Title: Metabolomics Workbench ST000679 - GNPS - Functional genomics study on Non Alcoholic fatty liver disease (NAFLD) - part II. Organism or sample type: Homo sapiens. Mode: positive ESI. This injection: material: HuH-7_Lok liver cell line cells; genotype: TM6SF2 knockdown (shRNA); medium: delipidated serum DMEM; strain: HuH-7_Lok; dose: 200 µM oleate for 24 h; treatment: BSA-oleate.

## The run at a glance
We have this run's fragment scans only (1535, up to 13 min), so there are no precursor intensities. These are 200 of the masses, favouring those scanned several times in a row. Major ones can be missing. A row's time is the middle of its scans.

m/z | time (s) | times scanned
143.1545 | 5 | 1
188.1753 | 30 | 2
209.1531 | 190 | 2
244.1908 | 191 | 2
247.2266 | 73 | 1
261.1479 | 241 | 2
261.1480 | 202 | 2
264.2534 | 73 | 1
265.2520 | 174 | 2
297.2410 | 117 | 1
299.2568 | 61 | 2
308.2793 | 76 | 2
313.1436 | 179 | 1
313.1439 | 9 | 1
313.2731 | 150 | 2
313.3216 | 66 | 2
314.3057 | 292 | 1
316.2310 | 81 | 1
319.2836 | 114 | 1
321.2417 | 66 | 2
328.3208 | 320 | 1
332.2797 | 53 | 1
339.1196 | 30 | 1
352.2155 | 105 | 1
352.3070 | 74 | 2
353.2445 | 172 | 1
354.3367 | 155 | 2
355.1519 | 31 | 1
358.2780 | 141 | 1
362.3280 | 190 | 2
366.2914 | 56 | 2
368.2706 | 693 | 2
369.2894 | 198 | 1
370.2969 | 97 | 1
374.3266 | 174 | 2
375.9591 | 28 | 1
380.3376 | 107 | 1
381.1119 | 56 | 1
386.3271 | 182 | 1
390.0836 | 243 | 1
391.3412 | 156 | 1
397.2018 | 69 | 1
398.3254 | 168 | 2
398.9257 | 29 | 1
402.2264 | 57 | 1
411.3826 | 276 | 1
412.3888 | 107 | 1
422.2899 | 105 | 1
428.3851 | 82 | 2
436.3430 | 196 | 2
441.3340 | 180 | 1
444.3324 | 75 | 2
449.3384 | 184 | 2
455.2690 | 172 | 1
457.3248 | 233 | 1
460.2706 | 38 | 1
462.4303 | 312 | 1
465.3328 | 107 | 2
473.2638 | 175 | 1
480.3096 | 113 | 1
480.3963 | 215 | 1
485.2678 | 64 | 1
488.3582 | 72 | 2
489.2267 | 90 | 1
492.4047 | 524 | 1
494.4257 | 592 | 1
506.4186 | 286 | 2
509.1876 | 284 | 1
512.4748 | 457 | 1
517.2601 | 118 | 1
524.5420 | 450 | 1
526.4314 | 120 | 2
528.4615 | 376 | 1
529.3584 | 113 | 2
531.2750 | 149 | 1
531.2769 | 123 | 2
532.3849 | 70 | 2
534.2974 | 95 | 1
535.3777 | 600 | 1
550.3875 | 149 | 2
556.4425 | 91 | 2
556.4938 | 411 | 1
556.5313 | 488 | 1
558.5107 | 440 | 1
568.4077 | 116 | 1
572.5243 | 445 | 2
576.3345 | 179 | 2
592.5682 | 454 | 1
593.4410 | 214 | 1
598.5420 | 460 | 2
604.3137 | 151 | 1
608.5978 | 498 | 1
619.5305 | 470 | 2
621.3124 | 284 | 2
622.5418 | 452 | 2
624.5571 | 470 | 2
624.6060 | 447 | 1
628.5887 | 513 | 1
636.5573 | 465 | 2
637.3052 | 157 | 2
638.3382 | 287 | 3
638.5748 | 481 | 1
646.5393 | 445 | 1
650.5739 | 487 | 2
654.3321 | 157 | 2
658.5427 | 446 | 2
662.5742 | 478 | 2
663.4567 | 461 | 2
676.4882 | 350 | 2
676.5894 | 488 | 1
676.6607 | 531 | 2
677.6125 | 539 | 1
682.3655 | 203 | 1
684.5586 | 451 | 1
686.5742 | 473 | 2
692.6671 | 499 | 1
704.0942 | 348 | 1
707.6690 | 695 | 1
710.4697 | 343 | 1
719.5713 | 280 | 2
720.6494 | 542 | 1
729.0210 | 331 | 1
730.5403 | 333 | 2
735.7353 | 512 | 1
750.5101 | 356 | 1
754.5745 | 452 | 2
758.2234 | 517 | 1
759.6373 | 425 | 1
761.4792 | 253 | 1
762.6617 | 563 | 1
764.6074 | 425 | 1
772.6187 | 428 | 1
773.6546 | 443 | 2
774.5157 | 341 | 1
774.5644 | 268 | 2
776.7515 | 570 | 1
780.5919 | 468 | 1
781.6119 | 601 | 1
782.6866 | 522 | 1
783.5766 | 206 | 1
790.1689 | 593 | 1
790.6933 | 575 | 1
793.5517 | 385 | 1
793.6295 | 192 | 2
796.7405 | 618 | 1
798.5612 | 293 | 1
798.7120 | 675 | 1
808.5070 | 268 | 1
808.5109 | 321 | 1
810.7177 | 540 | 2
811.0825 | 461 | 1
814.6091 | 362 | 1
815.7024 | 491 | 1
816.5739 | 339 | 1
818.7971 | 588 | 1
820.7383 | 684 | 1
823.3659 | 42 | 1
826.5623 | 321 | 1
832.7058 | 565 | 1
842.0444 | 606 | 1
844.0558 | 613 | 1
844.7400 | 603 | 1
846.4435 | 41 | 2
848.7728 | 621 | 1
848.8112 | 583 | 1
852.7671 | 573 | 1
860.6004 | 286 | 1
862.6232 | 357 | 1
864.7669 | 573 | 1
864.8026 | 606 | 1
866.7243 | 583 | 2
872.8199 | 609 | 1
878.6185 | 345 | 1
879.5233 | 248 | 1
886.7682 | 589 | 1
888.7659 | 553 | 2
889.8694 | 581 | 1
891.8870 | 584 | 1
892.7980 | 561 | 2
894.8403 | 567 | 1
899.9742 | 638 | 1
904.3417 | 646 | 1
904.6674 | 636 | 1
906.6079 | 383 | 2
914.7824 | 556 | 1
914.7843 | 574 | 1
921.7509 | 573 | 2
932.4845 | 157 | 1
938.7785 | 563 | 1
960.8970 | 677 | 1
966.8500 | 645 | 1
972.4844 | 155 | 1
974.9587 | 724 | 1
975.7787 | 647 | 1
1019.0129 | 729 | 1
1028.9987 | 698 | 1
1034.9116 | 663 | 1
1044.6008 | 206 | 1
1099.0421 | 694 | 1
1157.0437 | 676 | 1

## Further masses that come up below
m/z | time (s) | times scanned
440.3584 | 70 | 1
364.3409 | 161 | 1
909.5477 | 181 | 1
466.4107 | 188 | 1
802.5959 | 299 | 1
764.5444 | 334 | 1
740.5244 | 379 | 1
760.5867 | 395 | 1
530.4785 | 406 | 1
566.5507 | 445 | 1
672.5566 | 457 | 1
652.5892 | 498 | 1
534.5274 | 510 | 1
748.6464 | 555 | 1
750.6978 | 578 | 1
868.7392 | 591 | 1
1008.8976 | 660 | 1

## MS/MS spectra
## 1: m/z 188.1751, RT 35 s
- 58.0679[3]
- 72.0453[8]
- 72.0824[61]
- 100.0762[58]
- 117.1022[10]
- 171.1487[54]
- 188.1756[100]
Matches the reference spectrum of N1-Acetylspermidine. Formula C9H21N3O, ion [M+H]+, structure CC(=O)NCCCNCCCCN. Stereochemistry is not determined.
Annotated peaks: 188.1756: C9H22N3O+ (precursor); 171.1487: C9H19N2O+; 117.1022: C5H13N2O+ from *NCCCNC(C)=O; 100.0762: C5H10NO+ from *CCCNC(C)=O

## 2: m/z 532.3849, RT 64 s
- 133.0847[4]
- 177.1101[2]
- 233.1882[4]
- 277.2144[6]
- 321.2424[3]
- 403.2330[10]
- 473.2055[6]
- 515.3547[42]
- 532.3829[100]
[M+NH4]+ of C28H50O8, probably CC(C)(C)CC(C)(C)c1ccc(OCCOCCOCCOCCOCCOCCOCCO)cc1.
Annotated peaks: 532.3829: C28H54NO8+ (precursor); 515.3547: C28H51O8+; 403.2330: C20H35O8+ from *c1ccc(OCCOCCOCCOCCOCCOCCOCCO)cc1; 277.2144: C18H29O2+ from *CCOCCOc1ccc(C(C)(C)CC(C)(C)C)cc1
Possible structures for C28H50O8 [M+NH4]+ (probability): CC(C)(C)CC(C)(C)c1ccc(OCCOCCOCCOCCOCCOCCOCCO)cc1 0.73; CCCCCC(C)(C)c1ccc(OCCOCCOCCOCCOCCOCCOCCO)cc1 0.03; something else 0.24

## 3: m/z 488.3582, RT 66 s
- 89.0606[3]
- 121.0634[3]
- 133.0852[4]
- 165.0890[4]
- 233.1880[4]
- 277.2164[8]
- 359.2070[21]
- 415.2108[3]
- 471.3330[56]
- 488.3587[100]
[M+NH4]+ of C26H46O7, probably CC(C)(C)CC(C)(C)c1ccc(OCCOCCOCCOCCOCCOCCO)cc1.
Annotated peaks: 488.3587: C26H50NO7+ (precursor); 471.3330: C26H47O7+; 359.2070: C18H31O7+ from *c1ccc(OCCOCCOCCOCCOCCOCCO)cc1
Possible structures for C26H46O7 [M+NH4]+ (probability): CC(C)(C)CC(C)(C)c1ccc(OCCOCCOCCOCCOCCOCCO)cc1 0.78; something else 0.22

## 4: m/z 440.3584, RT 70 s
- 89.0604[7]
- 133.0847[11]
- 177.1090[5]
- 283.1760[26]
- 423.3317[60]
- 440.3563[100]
Tentatively CCCCCCCCCCOCCOCCOCCOCCOCCOCCO or a related isomer (C22H46O7, [M+NH4]+).
Annotated peaks: 440.3563: C22H50NO7+ (precursor); 423.3317: C22H47O7+; 283.1760: C12H27O7+; 89.0604: C4H9O2+

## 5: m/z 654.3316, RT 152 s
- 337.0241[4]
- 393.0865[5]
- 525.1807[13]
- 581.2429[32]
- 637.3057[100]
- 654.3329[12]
[M+NH4]+ of C33H50O8P2; best candidate, uncertain: CC(C)(C)c1ccc(OP2(=O)OCC3(CO2)COP(=O)(Oc2ccc(C(C)(C)C)cc2C(C)(C)C)OC3)c(C(C)(C)C)c1.
Annotated peaks: 654.3329: C33H54NO8P2+ (precursor); 637.3057: C33H51O8P2+; 581.2429: C29H43O8P2+; 525.1807: C25H35O8P2+; 393.0865: C15H23O8P2+
Possible structures for C33H50O8P2 [M+NH4]+ (probability): CC(C)(C)c1ccc(OP2(=O)OCC3(CO2)COP(=O)(Oc2ccc(C(C)(C)C)cc2C(C)(C)C)OC3)c(C(C)(C)C)c1 0.63; something else 0.37

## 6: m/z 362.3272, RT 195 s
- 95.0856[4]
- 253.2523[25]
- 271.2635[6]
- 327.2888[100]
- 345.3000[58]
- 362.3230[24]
Likely the lipid MG 17:0 (C20H40O4, [M+NH4]+).
Annotated peaks: 362.3230: C20H44NO4+ (precursor); 345.3000: C20H41O4+; 327.2888: C20H39O3+; 271.2635: C17H35O2+; 253.2523: C17H33O+; 95.0856: C7H11+

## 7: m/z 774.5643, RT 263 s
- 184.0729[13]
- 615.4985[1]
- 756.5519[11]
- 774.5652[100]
Likely the lipid PC 34:2;O (C42H80NO9P, [M+H]+).
Annotated peaks: 774.5652: C42H81NO9P+ (precursor); 756.5519: C42H79NO8P+; 615.4985: C39H67O5+; 184.0729: C5H15NO4P+

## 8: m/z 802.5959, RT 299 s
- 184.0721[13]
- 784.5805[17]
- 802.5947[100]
Likely the lipid PC 36:2;O (C44H84NO9P, [M+H]+). This scan alone may not settle the call.
Annotated peaks: 802.5947: C44H85NO9P+ (precursor); 784.5805: C44H83NO8P+; 184.0721: C5H15NO4P+

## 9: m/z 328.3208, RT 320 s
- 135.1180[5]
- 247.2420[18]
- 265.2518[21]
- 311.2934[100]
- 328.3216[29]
Likely the lipid FA 18:1 ethyl ester (C20H38O2, [M+NH4]+).
Annotated peaks: 328.3216: C20H42NO2+ (precursor); 311.2934: C20H39O2+; 265.2518: C18H33O+; 247.2420: C18H31+

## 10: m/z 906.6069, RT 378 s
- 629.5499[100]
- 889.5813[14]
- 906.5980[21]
Tentatively the lipid PI 38:3 (C47H85O13P, [M+NH4]+).
Annotated peaks: 906.5980: C47H89NO13P+ (precursor); 889.5813: C47H86O13P+; 629.5499: C41H73O4+

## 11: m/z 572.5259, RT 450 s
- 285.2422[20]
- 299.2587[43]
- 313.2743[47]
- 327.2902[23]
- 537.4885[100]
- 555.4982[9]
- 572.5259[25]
diacylglycerol; DG 31:0; C34H66O5; [M+NH4]+. Sum composition; the individual chains are not resolved.
Annotated peaks: 572.5259: C34H70NO5+ (precursor); 555.4982: C34H67O5+; 537.4885: C34H65O4+; 327.2902: C20H39O3+; 313.2743: C19H37O3+; 299.2587: C18H35O3+; 285.2422: C17H33O3+

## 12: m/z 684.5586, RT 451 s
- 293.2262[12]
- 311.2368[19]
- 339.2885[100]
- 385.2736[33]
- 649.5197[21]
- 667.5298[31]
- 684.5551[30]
Lipid: DG 18:1_22:6 (C43H70O5, [M+NH4]+). Chain lengths come from the fragments; sn-positions and double-bond positions are open.
Annotated peaks: 684.5551: C43H74NO5+ (precursor); 667.5298: C43H71O5+; 649.5197: C43H69O4+; 385.2736: C25H37O3+; 339.2885: C21H39O3+; 311.2368: C22H31O+; 293.2262: C22H29+

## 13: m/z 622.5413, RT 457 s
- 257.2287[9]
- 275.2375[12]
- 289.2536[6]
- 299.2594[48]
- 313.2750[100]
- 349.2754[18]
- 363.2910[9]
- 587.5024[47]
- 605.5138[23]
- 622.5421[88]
diacylglycerol; DG 35:3; C38H68O5; [M+NH4]+.
Annotated peaks: 622.5421: C38H72NO5+ (precursor); 605.5138: C38H69O5+; 587.5024: C38H67O4+; 363.2910: C23H39O3+; 349.2754: C22H37O3+; 313.2750: C19H37O3+; 299.2594: C18H35O3+; 289.2536: C20H33O+; 275.2375: C19H31O+

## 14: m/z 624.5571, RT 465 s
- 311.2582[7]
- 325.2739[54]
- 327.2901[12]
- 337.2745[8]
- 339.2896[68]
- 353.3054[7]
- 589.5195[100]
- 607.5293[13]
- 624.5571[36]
diacylglycerol; DG 17:1_18:1; C38H70O5; [M+NH4]+.
Annotated peaks: 624.5571: C38H74NO5+ (precursor); 607.5293: C38H71O5+; 589.5195: C38H69O4+; 353.3054: C22H41O3+; 339.2896: C21H39O3+; 337.2745: C21H37O3+; 327.2901: C20H39O3+; 325.2739: C20H37O3+; 311.2582: C19H35O3+

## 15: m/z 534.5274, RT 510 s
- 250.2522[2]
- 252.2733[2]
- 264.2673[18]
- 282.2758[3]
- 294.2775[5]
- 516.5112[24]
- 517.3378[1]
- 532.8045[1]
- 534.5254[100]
The fragments point to ceramide: Cer 18:1;O2/17:0, C35H69NO3, [M+H-H2O]+.
Annotated peaks: 534.5254: C35H68NO2+ (precursor); 516.5112: C35H66NO+; 294.2775: C19H36NO+; 264.2673: C18H34N+; 250.2522: C17H32N+

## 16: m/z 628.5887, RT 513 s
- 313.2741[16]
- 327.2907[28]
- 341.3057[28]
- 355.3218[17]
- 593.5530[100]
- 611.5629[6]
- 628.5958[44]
Level 3: DG 35:0 | C38H74O5 | [M+NH4]+. Only the total of carbons and double bonds is known.
Annotated peaks: 611.5629: C38H75O5+; 593.5530: C38H73O4+; 355.3218: C22H43O3+; 341.3057: C21H41O3+; 327.2907: C20H39O3+; 313.2741: C19H37O3+

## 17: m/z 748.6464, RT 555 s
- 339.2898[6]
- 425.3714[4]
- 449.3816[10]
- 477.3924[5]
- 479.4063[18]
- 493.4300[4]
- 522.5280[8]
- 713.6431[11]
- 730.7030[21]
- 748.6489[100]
triacylglycerol; TG 43:3; C46H82O6; [M+NH4]+. Sum composition; the individual chains are not resolved.
Annotated peaks: 748.6489: C46H86NO6+ (precursor); 479.4063: C30H55O4+; 477.3924: C30H53O4+; 449.3816: C25H53O6+; 339.2898: C21H39O3+

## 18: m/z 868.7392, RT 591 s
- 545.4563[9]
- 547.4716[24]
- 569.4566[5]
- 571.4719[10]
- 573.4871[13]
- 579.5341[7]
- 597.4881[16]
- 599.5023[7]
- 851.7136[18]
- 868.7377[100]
[M+NH4]+ of TG 52:6, C55H94O6 (rule-based lipid annotation). Only the total of carbons and double bonds is known.
Annotated peaks: 868.7377: C55H98NO6+ (precursor); 851.7136: C55H95O6+; 599.5023: C39H67O4+; 597.4881: C39H65O4+; 579.5341: C37H71O4+; 573.4871: C37H65O4+; 571.4719: C37H63O4+; 569.4566: C37H61O4+; 547.4716: C35H63O4+; 545.4563: C35H61O4+

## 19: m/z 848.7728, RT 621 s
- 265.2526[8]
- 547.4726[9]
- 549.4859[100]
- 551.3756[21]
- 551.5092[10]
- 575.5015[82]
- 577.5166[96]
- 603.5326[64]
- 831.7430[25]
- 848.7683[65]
Lipid: TG 50:2 (C53H98O6, [M+NH4]+). Sum composition; the individual chains are not resolved.
Annotated peaks: 848.7683: C53H102NO6+ (precursor); 831.7430: C53H99O6+; 603.5326: C39H71O4+; 577.5166: C37H69O4+; 575.5015: C37H67O4+; 549.4859: C35H65O4+; 547.4726: C35H63O4+; 265.2526: C18H33O+

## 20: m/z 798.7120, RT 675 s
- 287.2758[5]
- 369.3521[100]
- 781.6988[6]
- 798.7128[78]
Likely the lipid CE 28:6 (C55H88O2, [M+NH4]+).
Annotated peaks: 798.7128: C55H92NO2+ (precursor); 369.3521: C27H45+

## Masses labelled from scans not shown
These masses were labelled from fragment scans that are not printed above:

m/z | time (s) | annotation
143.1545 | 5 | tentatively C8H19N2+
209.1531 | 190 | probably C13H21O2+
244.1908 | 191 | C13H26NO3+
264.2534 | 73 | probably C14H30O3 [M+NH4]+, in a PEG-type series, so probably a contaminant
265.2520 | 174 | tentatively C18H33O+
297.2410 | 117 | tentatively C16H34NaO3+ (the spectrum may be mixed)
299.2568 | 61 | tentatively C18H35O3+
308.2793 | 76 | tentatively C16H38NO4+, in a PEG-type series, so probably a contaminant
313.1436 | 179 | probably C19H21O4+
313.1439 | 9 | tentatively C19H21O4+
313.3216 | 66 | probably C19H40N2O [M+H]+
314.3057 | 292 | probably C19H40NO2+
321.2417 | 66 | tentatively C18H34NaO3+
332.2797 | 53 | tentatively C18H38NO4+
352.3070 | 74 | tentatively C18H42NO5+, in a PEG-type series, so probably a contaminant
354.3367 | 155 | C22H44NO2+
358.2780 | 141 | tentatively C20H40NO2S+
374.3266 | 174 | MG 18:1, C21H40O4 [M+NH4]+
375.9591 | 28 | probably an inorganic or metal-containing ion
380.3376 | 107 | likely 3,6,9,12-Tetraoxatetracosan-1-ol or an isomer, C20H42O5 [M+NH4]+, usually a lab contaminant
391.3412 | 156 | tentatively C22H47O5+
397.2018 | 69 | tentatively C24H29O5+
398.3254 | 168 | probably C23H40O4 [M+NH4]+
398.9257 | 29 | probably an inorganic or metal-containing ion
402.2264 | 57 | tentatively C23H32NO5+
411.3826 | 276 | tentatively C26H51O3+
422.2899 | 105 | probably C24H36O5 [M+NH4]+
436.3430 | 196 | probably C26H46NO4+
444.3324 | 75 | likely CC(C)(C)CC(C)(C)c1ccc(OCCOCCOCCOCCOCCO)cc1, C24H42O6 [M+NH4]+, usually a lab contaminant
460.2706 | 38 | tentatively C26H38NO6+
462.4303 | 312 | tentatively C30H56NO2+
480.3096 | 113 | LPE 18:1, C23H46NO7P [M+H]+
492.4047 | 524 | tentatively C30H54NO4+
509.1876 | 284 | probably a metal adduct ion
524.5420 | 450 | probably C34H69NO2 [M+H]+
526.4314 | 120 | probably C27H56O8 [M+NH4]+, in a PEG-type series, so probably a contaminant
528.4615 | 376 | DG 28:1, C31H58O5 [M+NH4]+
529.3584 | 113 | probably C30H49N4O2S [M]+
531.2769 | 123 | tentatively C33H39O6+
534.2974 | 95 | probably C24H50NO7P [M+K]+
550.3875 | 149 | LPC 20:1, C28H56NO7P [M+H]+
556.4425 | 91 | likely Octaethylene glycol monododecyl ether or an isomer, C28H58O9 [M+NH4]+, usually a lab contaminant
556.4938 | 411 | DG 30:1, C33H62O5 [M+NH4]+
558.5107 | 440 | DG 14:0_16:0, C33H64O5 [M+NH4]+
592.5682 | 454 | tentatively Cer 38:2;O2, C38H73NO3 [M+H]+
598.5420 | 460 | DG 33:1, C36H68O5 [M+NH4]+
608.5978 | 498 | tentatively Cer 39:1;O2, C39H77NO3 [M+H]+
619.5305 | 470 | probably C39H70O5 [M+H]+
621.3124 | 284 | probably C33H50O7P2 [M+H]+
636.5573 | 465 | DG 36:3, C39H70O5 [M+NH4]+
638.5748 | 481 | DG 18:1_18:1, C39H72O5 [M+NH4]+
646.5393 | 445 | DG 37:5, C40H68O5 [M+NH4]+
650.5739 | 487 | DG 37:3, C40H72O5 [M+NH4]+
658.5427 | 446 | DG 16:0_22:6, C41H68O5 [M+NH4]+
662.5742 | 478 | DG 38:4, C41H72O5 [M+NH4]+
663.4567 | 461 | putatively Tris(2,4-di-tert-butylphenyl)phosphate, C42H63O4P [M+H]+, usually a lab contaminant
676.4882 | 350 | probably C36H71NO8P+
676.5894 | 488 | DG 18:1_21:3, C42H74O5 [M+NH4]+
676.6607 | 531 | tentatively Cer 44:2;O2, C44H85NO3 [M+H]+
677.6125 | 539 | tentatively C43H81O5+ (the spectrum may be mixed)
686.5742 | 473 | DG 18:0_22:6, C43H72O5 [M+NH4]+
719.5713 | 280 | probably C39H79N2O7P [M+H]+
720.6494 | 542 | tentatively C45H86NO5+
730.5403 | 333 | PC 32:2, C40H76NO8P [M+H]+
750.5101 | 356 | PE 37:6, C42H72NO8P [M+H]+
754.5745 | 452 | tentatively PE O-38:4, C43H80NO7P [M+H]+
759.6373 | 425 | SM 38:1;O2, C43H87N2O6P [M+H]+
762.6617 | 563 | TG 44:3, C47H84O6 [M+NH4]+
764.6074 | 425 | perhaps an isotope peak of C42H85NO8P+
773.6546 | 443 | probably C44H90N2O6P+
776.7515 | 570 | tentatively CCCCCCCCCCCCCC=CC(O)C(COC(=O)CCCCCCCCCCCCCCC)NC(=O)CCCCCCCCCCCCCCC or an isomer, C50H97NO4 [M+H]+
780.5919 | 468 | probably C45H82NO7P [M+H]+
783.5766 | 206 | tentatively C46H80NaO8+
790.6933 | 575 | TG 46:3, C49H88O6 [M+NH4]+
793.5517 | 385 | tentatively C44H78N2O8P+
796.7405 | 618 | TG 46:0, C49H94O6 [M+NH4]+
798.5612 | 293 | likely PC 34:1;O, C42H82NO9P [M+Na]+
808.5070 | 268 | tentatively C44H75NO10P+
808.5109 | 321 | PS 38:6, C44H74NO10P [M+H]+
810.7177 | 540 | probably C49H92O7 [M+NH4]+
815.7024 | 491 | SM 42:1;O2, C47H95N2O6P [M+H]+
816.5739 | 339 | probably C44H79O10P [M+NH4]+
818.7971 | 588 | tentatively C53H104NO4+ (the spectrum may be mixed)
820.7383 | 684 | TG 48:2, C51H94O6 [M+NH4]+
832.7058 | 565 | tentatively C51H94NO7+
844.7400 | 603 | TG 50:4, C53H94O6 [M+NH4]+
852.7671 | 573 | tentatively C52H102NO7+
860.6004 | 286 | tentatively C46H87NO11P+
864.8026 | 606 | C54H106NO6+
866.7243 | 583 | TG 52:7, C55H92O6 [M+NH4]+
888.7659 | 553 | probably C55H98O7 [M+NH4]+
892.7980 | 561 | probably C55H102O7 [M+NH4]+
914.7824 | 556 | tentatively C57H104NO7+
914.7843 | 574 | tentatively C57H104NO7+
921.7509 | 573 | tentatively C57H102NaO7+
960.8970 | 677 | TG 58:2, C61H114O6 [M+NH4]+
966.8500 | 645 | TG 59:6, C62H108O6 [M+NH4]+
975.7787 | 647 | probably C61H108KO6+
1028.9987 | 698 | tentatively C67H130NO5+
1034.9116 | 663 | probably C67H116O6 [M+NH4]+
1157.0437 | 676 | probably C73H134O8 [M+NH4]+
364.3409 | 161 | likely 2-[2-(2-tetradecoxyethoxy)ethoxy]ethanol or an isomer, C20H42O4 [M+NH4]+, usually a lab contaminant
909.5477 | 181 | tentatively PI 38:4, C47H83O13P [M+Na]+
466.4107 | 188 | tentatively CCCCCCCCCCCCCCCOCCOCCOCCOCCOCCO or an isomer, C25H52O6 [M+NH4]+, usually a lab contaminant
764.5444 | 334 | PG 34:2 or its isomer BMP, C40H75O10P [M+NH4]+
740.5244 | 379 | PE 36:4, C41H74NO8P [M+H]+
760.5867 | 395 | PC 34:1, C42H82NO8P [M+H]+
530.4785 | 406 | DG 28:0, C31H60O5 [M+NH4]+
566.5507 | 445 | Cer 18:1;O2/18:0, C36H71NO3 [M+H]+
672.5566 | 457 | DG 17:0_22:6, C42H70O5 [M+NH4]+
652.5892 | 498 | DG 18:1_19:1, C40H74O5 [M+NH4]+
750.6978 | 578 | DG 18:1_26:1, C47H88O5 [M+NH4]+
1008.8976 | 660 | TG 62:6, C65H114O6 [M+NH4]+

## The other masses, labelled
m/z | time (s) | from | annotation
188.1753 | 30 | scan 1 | putatively N1-Acetylspermidine, C9H21N3O [M+H]+
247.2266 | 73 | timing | probably [M+H]+ of the molecule that gives 264.2534 (C14H30O3), in a PEG-type series, so probably a contaminant
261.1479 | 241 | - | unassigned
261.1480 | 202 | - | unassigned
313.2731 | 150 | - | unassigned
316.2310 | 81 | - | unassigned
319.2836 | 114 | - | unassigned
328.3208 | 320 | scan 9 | likely FA 18:1 ethyl ester, C20H38O2 [M+NH4]+
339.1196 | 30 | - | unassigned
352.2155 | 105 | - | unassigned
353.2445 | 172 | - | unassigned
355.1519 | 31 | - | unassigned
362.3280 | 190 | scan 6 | likely MG 17:0, C20H40O4 [M+NH4]+
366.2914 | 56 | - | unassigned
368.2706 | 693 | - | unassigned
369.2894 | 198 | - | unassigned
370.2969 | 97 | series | likely a PEG-type polymer or detergent, in a series 44.026 Da apart in neutral mass
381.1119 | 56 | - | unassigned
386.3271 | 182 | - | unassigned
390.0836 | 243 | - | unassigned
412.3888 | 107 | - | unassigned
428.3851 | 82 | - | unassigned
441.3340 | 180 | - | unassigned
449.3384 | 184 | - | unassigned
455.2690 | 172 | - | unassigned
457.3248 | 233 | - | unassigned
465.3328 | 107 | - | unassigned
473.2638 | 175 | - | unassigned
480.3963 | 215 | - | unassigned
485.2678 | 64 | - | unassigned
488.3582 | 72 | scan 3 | likely CC(C)(C)CC(C)(C)c1ccc(OCCOCCOCCOCCOCCOCCO)cc1, C26H46O7 [M+NH4]+, usually a lab contaminant
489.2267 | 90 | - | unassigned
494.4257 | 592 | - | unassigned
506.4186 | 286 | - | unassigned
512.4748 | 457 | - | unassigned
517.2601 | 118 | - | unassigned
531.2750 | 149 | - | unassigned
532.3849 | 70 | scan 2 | likely CC(C)(C)CC(C)(C)c1ccc(OCCOCCOCCOCCOCCOCCOCCO)cc1, C28H50O8 [M+NH4]+, usually a lab contaminant
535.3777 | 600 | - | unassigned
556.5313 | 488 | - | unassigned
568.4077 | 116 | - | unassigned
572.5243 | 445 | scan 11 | DG 31:0, C34H66O5 [M+NH4]+
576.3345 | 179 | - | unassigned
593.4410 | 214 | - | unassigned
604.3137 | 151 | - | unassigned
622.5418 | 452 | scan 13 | DG 35:3, C38H68O5 [M+NH4]+
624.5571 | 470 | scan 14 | DG 17:1_18:1, C38H70O5 [M+NH4]+
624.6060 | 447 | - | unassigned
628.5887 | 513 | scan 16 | DG 35:0, C38H74O5 [M+NH4]+
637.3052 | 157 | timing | probably [M+H]+ of the molecule that gives 654.3321 (C33H50O8P2), usually a lab contaminant
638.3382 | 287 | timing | probably [M+NH4]+ of the molecule that gives 621.3124 (C33H50O7P2)
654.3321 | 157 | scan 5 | tentatively CC(C)(C)c1ccc(OP2(=O)OCC3(CO2)COP(=O)(Oc2ccc(C(C)(C)C)cc2C(C)(C)C)OC3)c(C(C)(C)C)c1, C33H50O8P2 [M+NH4]+, usually a lab contaminant
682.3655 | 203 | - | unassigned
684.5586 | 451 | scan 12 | DG 18:1_22:6, C43H70O5 [M+NH4]+
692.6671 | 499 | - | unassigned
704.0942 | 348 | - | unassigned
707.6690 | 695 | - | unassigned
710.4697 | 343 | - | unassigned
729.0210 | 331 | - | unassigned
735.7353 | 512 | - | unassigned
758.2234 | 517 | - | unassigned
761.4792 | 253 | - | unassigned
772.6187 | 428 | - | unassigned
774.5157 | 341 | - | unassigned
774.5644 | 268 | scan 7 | likely PC 34:2;O, C42H80NO9P [M+H]+
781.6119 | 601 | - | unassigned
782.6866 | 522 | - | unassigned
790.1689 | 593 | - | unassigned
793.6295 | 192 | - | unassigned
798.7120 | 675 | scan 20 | likely CE 28:6, C55H88O2 [M+NH4]+
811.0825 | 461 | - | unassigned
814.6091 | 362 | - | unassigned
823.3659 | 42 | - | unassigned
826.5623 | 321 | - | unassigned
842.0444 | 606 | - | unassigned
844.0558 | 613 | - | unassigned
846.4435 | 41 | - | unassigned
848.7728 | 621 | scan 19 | TG 50:2, C53H98O6 [M+NH4]+
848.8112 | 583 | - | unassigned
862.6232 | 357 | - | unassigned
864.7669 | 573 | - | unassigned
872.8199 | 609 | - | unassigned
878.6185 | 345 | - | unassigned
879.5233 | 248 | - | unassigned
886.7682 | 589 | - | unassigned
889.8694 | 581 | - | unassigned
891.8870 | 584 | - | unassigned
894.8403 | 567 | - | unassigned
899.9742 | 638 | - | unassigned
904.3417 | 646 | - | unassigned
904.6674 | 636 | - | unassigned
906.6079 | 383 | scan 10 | tentatively PI 38:3, C47H85O13P [M+NH4]+
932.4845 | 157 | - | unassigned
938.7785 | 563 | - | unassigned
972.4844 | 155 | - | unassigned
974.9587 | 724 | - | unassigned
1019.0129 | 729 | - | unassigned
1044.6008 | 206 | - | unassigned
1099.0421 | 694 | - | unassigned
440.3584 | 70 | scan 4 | tentatively CCCCCCCCCCOCCOCCOCCOCCOCCOCCO or an isomer, C22H46O7 [M+NH4]+, usually a lab contaminant
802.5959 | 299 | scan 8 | likely PC 36:2;O, C44H84NO9P [M+H]+
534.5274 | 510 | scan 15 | Cer 18:1;O2/17:0, C35H69NO3 [M+H-H2O]+
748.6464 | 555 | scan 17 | TG 43:3, C46H82O6 [M+NH4]+
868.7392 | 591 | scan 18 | TG 52:6, C55H94O6 [M+NH4]+

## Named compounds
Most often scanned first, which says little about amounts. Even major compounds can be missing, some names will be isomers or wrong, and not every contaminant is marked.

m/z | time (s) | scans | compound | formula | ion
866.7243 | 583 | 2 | TG 52:7 | C55H92O6 | [M+NH4]+
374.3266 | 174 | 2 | MG 18:1 | C21H40O4 | [M+NH4]+
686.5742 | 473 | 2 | DG 18:0_22:6 | C43H72O5 | [M+NH4]+
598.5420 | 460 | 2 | DG 33:1 | C36H68O5 | [M+NH4]+
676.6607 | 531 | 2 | tentatively Cer 44:2;O2 | C44H85NO3 | [M+H]+
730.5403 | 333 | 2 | PC 32:2 | C40H76NO8P | [M+H]+
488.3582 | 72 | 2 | likely CC(C)(C)CC(C)(C)c1ccc(OCCOCCOCCOCCOCCOCCO)cc1, usually a lab contaminant | C26H46O7 | [M+NH4]+
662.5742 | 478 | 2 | DG 38:4 | C41H72O5 | [M+NH4]+
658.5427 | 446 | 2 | DG 16:0_22:6 | C41H68O5 | [M+NH4]+
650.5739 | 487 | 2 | DG 37:3 | C40H72O5 | [M+NH4]+
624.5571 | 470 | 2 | DG 17:1_18:1 | C38H70O5 | [M+NH4]+
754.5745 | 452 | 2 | tentatively PE O-38:4 | C43H80NO7P | [M+H]+
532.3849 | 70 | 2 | likely CC(C)(C)CC(C)(C)c1ccc(OCCOCCOCCOCCOCCOCCOCCO)cc1, usually a lab contaminant | C28H50O8 | [M+NH4]+
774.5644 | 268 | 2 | likely PC 34:2;O | C42H80NO9P | [M+H]+
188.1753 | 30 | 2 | putatively N1-Acetylspermidine | C9H21N3O | [M+H]+
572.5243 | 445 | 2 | DG 31:0 | C34H66O5 | [M+NH4]+
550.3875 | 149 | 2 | LPC 20:1 | C28H56NO7P | [M+H]+
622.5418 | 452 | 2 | DG 35:3 | C38H68O5 | [M+NH4]+
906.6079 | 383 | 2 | tentatively PI 38:3 | C47H85O13P | [M+NH4]+
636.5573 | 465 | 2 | DG 36:3 | C39H70O5 | [M+NH4]+
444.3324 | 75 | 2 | likely CC(C)(C)CC(C)(C)c1ccc(OCCOCCOCCOCCOCCO)cc1, usually a lab contaminant | C24H42O6 | [M+NH4]+
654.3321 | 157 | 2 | tentatively CC(C)(C)c1ccc(OP2(=O)OCC3(CO2)COP(=O)(Oc2ccc(C(C)(C)C)cc2C(C)(C)C)OC3)c(C(C)(C)C)c1, usually a lab contaminant | C33H50O8P2 | [M+NH4]+
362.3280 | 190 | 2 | likely MG 17:0 | C20H40O4 | [M+NH4]+
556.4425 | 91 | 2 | likely Octaethylene glycol monododecyl ether or an isomer, usually a lab contaminant | C28H58O9 | [M+NH4]+
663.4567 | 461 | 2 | putatively Tris(2,4-di-tert-butylphenyl)phosphate, usually a lab contaminant | C42H63O4P | [M+H]+
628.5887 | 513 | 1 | DG 35:0 | C38H74O5 | [M+NH4]+
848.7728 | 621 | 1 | TG 50:2 | C53H98O6 | [M+NH4]+
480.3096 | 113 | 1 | LPE 18:1 | C23H46NO7P | [M+H]+
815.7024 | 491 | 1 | SM 42:1;O2 | C47H95N2O6P | [M+H]+
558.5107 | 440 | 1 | DG 14:0_16:0 | C33H64O5 | [M+NH4]+
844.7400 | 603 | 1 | TG 50:4 | C53H94O6 | [M+NH4]+
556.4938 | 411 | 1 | DG 30:1 | C33H62O5 | [M+NH4]+
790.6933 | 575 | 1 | TG 46:3 | C49H88O6 | [M+NH4]+
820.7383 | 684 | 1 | TG 48:2 | C51H94O6 | [M+NH4]+
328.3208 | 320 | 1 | likely FA 18:1 ethyl ester | C20H38O2 | [M+NH4]+
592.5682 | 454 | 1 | tentatively Cer 38:2;O2 | C38H73NO3 | [M+H]+
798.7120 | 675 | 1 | likely CE 28:6 | C55H88O2 | [M+NH4]+
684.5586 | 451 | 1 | DG 18:1_22:6 | C43H70O5 | [M+NH4]+
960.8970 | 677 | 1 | TG 58:2 | C61H114O6 | [M+NH4]+
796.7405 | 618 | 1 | TG 46:0 | C49H94O6 | [M+NH4]+
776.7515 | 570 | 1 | tentatively CCCCCCCCCCCCCC=CC(O)C(COC(=O)CCCCCCCCCCCCCCC)NC(=O)CCCCCCCCCCCCCCC or an isomer | C50H97NO4 | [M+H]+
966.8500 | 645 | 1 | TG 59:6 | C62H108O6 | [M+NH4]+
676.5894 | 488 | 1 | DG 18:1_21:3 | C42H74O5 | [M+NH4]+
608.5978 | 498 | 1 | tentatively Cer 39:1;O2 | C39H77NO3 | [M+H]+
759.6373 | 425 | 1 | SM 38:1;O2 | C43H87N2O6P | [M+H]+
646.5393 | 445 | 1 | DG 37:5 | C40H68O5 | [M+NH4]+
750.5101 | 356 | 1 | PE 37:6 | C42H72NO8P | [M+H]+
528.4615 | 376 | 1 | DG 28:1 | C31H58O5 | [M+NH4]+
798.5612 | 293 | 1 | likely PC 34:1;O | C42H82NO9P | [M+Na]+
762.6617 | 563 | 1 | TG 44:3 | C47H84O6 | [M+NH4]+
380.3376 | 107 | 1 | likely 3,6,9,12-Tetraoxatetracosan-1-ol or an isomer, usually a lab contaminant | C20H42O5 | [M+NH4]+
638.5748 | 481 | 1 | DG 18:1_18:1 | C39H72O5 | [M+NH4]+
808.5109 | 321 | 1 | PS 38:6 | C44H74NO10P | [M+H]+
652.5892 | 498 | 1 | DG 18:1_19:1 | C40H74O5 | [M+NH4]+
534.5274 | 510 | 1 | Cer 18:1;O2/17:0 | C35H69NO3 | [M+H-H2O]+
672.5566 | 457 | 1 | DG 17:0_22:6 | C42H70O5 | [M+NH4]+
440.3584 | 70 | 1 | tentatively CCCCCCCCCCOCCOCCOCCOCCOCCOCCO or an isomer, usually a lab contaminant | C22H46O7 | [M+NH4]+
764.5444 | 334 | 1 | PG 34:2 or its isomer BMP | C40H75O10P | [M+NH4]+
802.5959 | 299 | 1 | likely PC 36:2;O | C44H84NO9P | [M+H]+
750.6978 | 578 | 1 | DG 18:1_26:1 | C47H88O5 | [M+NH4]+
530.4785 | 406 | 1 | DG 28:0 | C31H60O5 | [M+NH4]+
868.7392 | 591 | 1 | TG 52:6 | C55H94O6 | [M+NH4]+
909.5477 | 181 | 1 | tentatively PI 38:4 | C47H83O13P | [M+Na]+
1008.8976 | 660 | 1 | TG 62:6 | C65H114O6 | [M+NH4]+
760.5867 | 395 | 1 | PC 34:1 | C42H82NO8P | [M+H]+
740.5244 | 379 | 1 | PE 36:4 | C41H74NO8P | [M+H]+
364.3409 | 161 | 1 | likely 2-[2-(2-tetradecoxyethoxy)ethoxy]ethanol or an isomer, usually a lab contaminant | C20H42O4 | [M+NH4]+
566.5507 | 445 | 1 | Cer 18:1;O2/18:0 | C36H71NO3 | [M+H]+
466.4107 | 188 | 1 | tentatively CCCCCCCCCCCCCCCOCCOCCOCCOCCOCCO or an isomer, usually a lab contaminant | C25H52O6 | [M+NH4]+
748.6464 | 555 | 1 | TG 43:3 | C46H82O6 | [M+NH4]+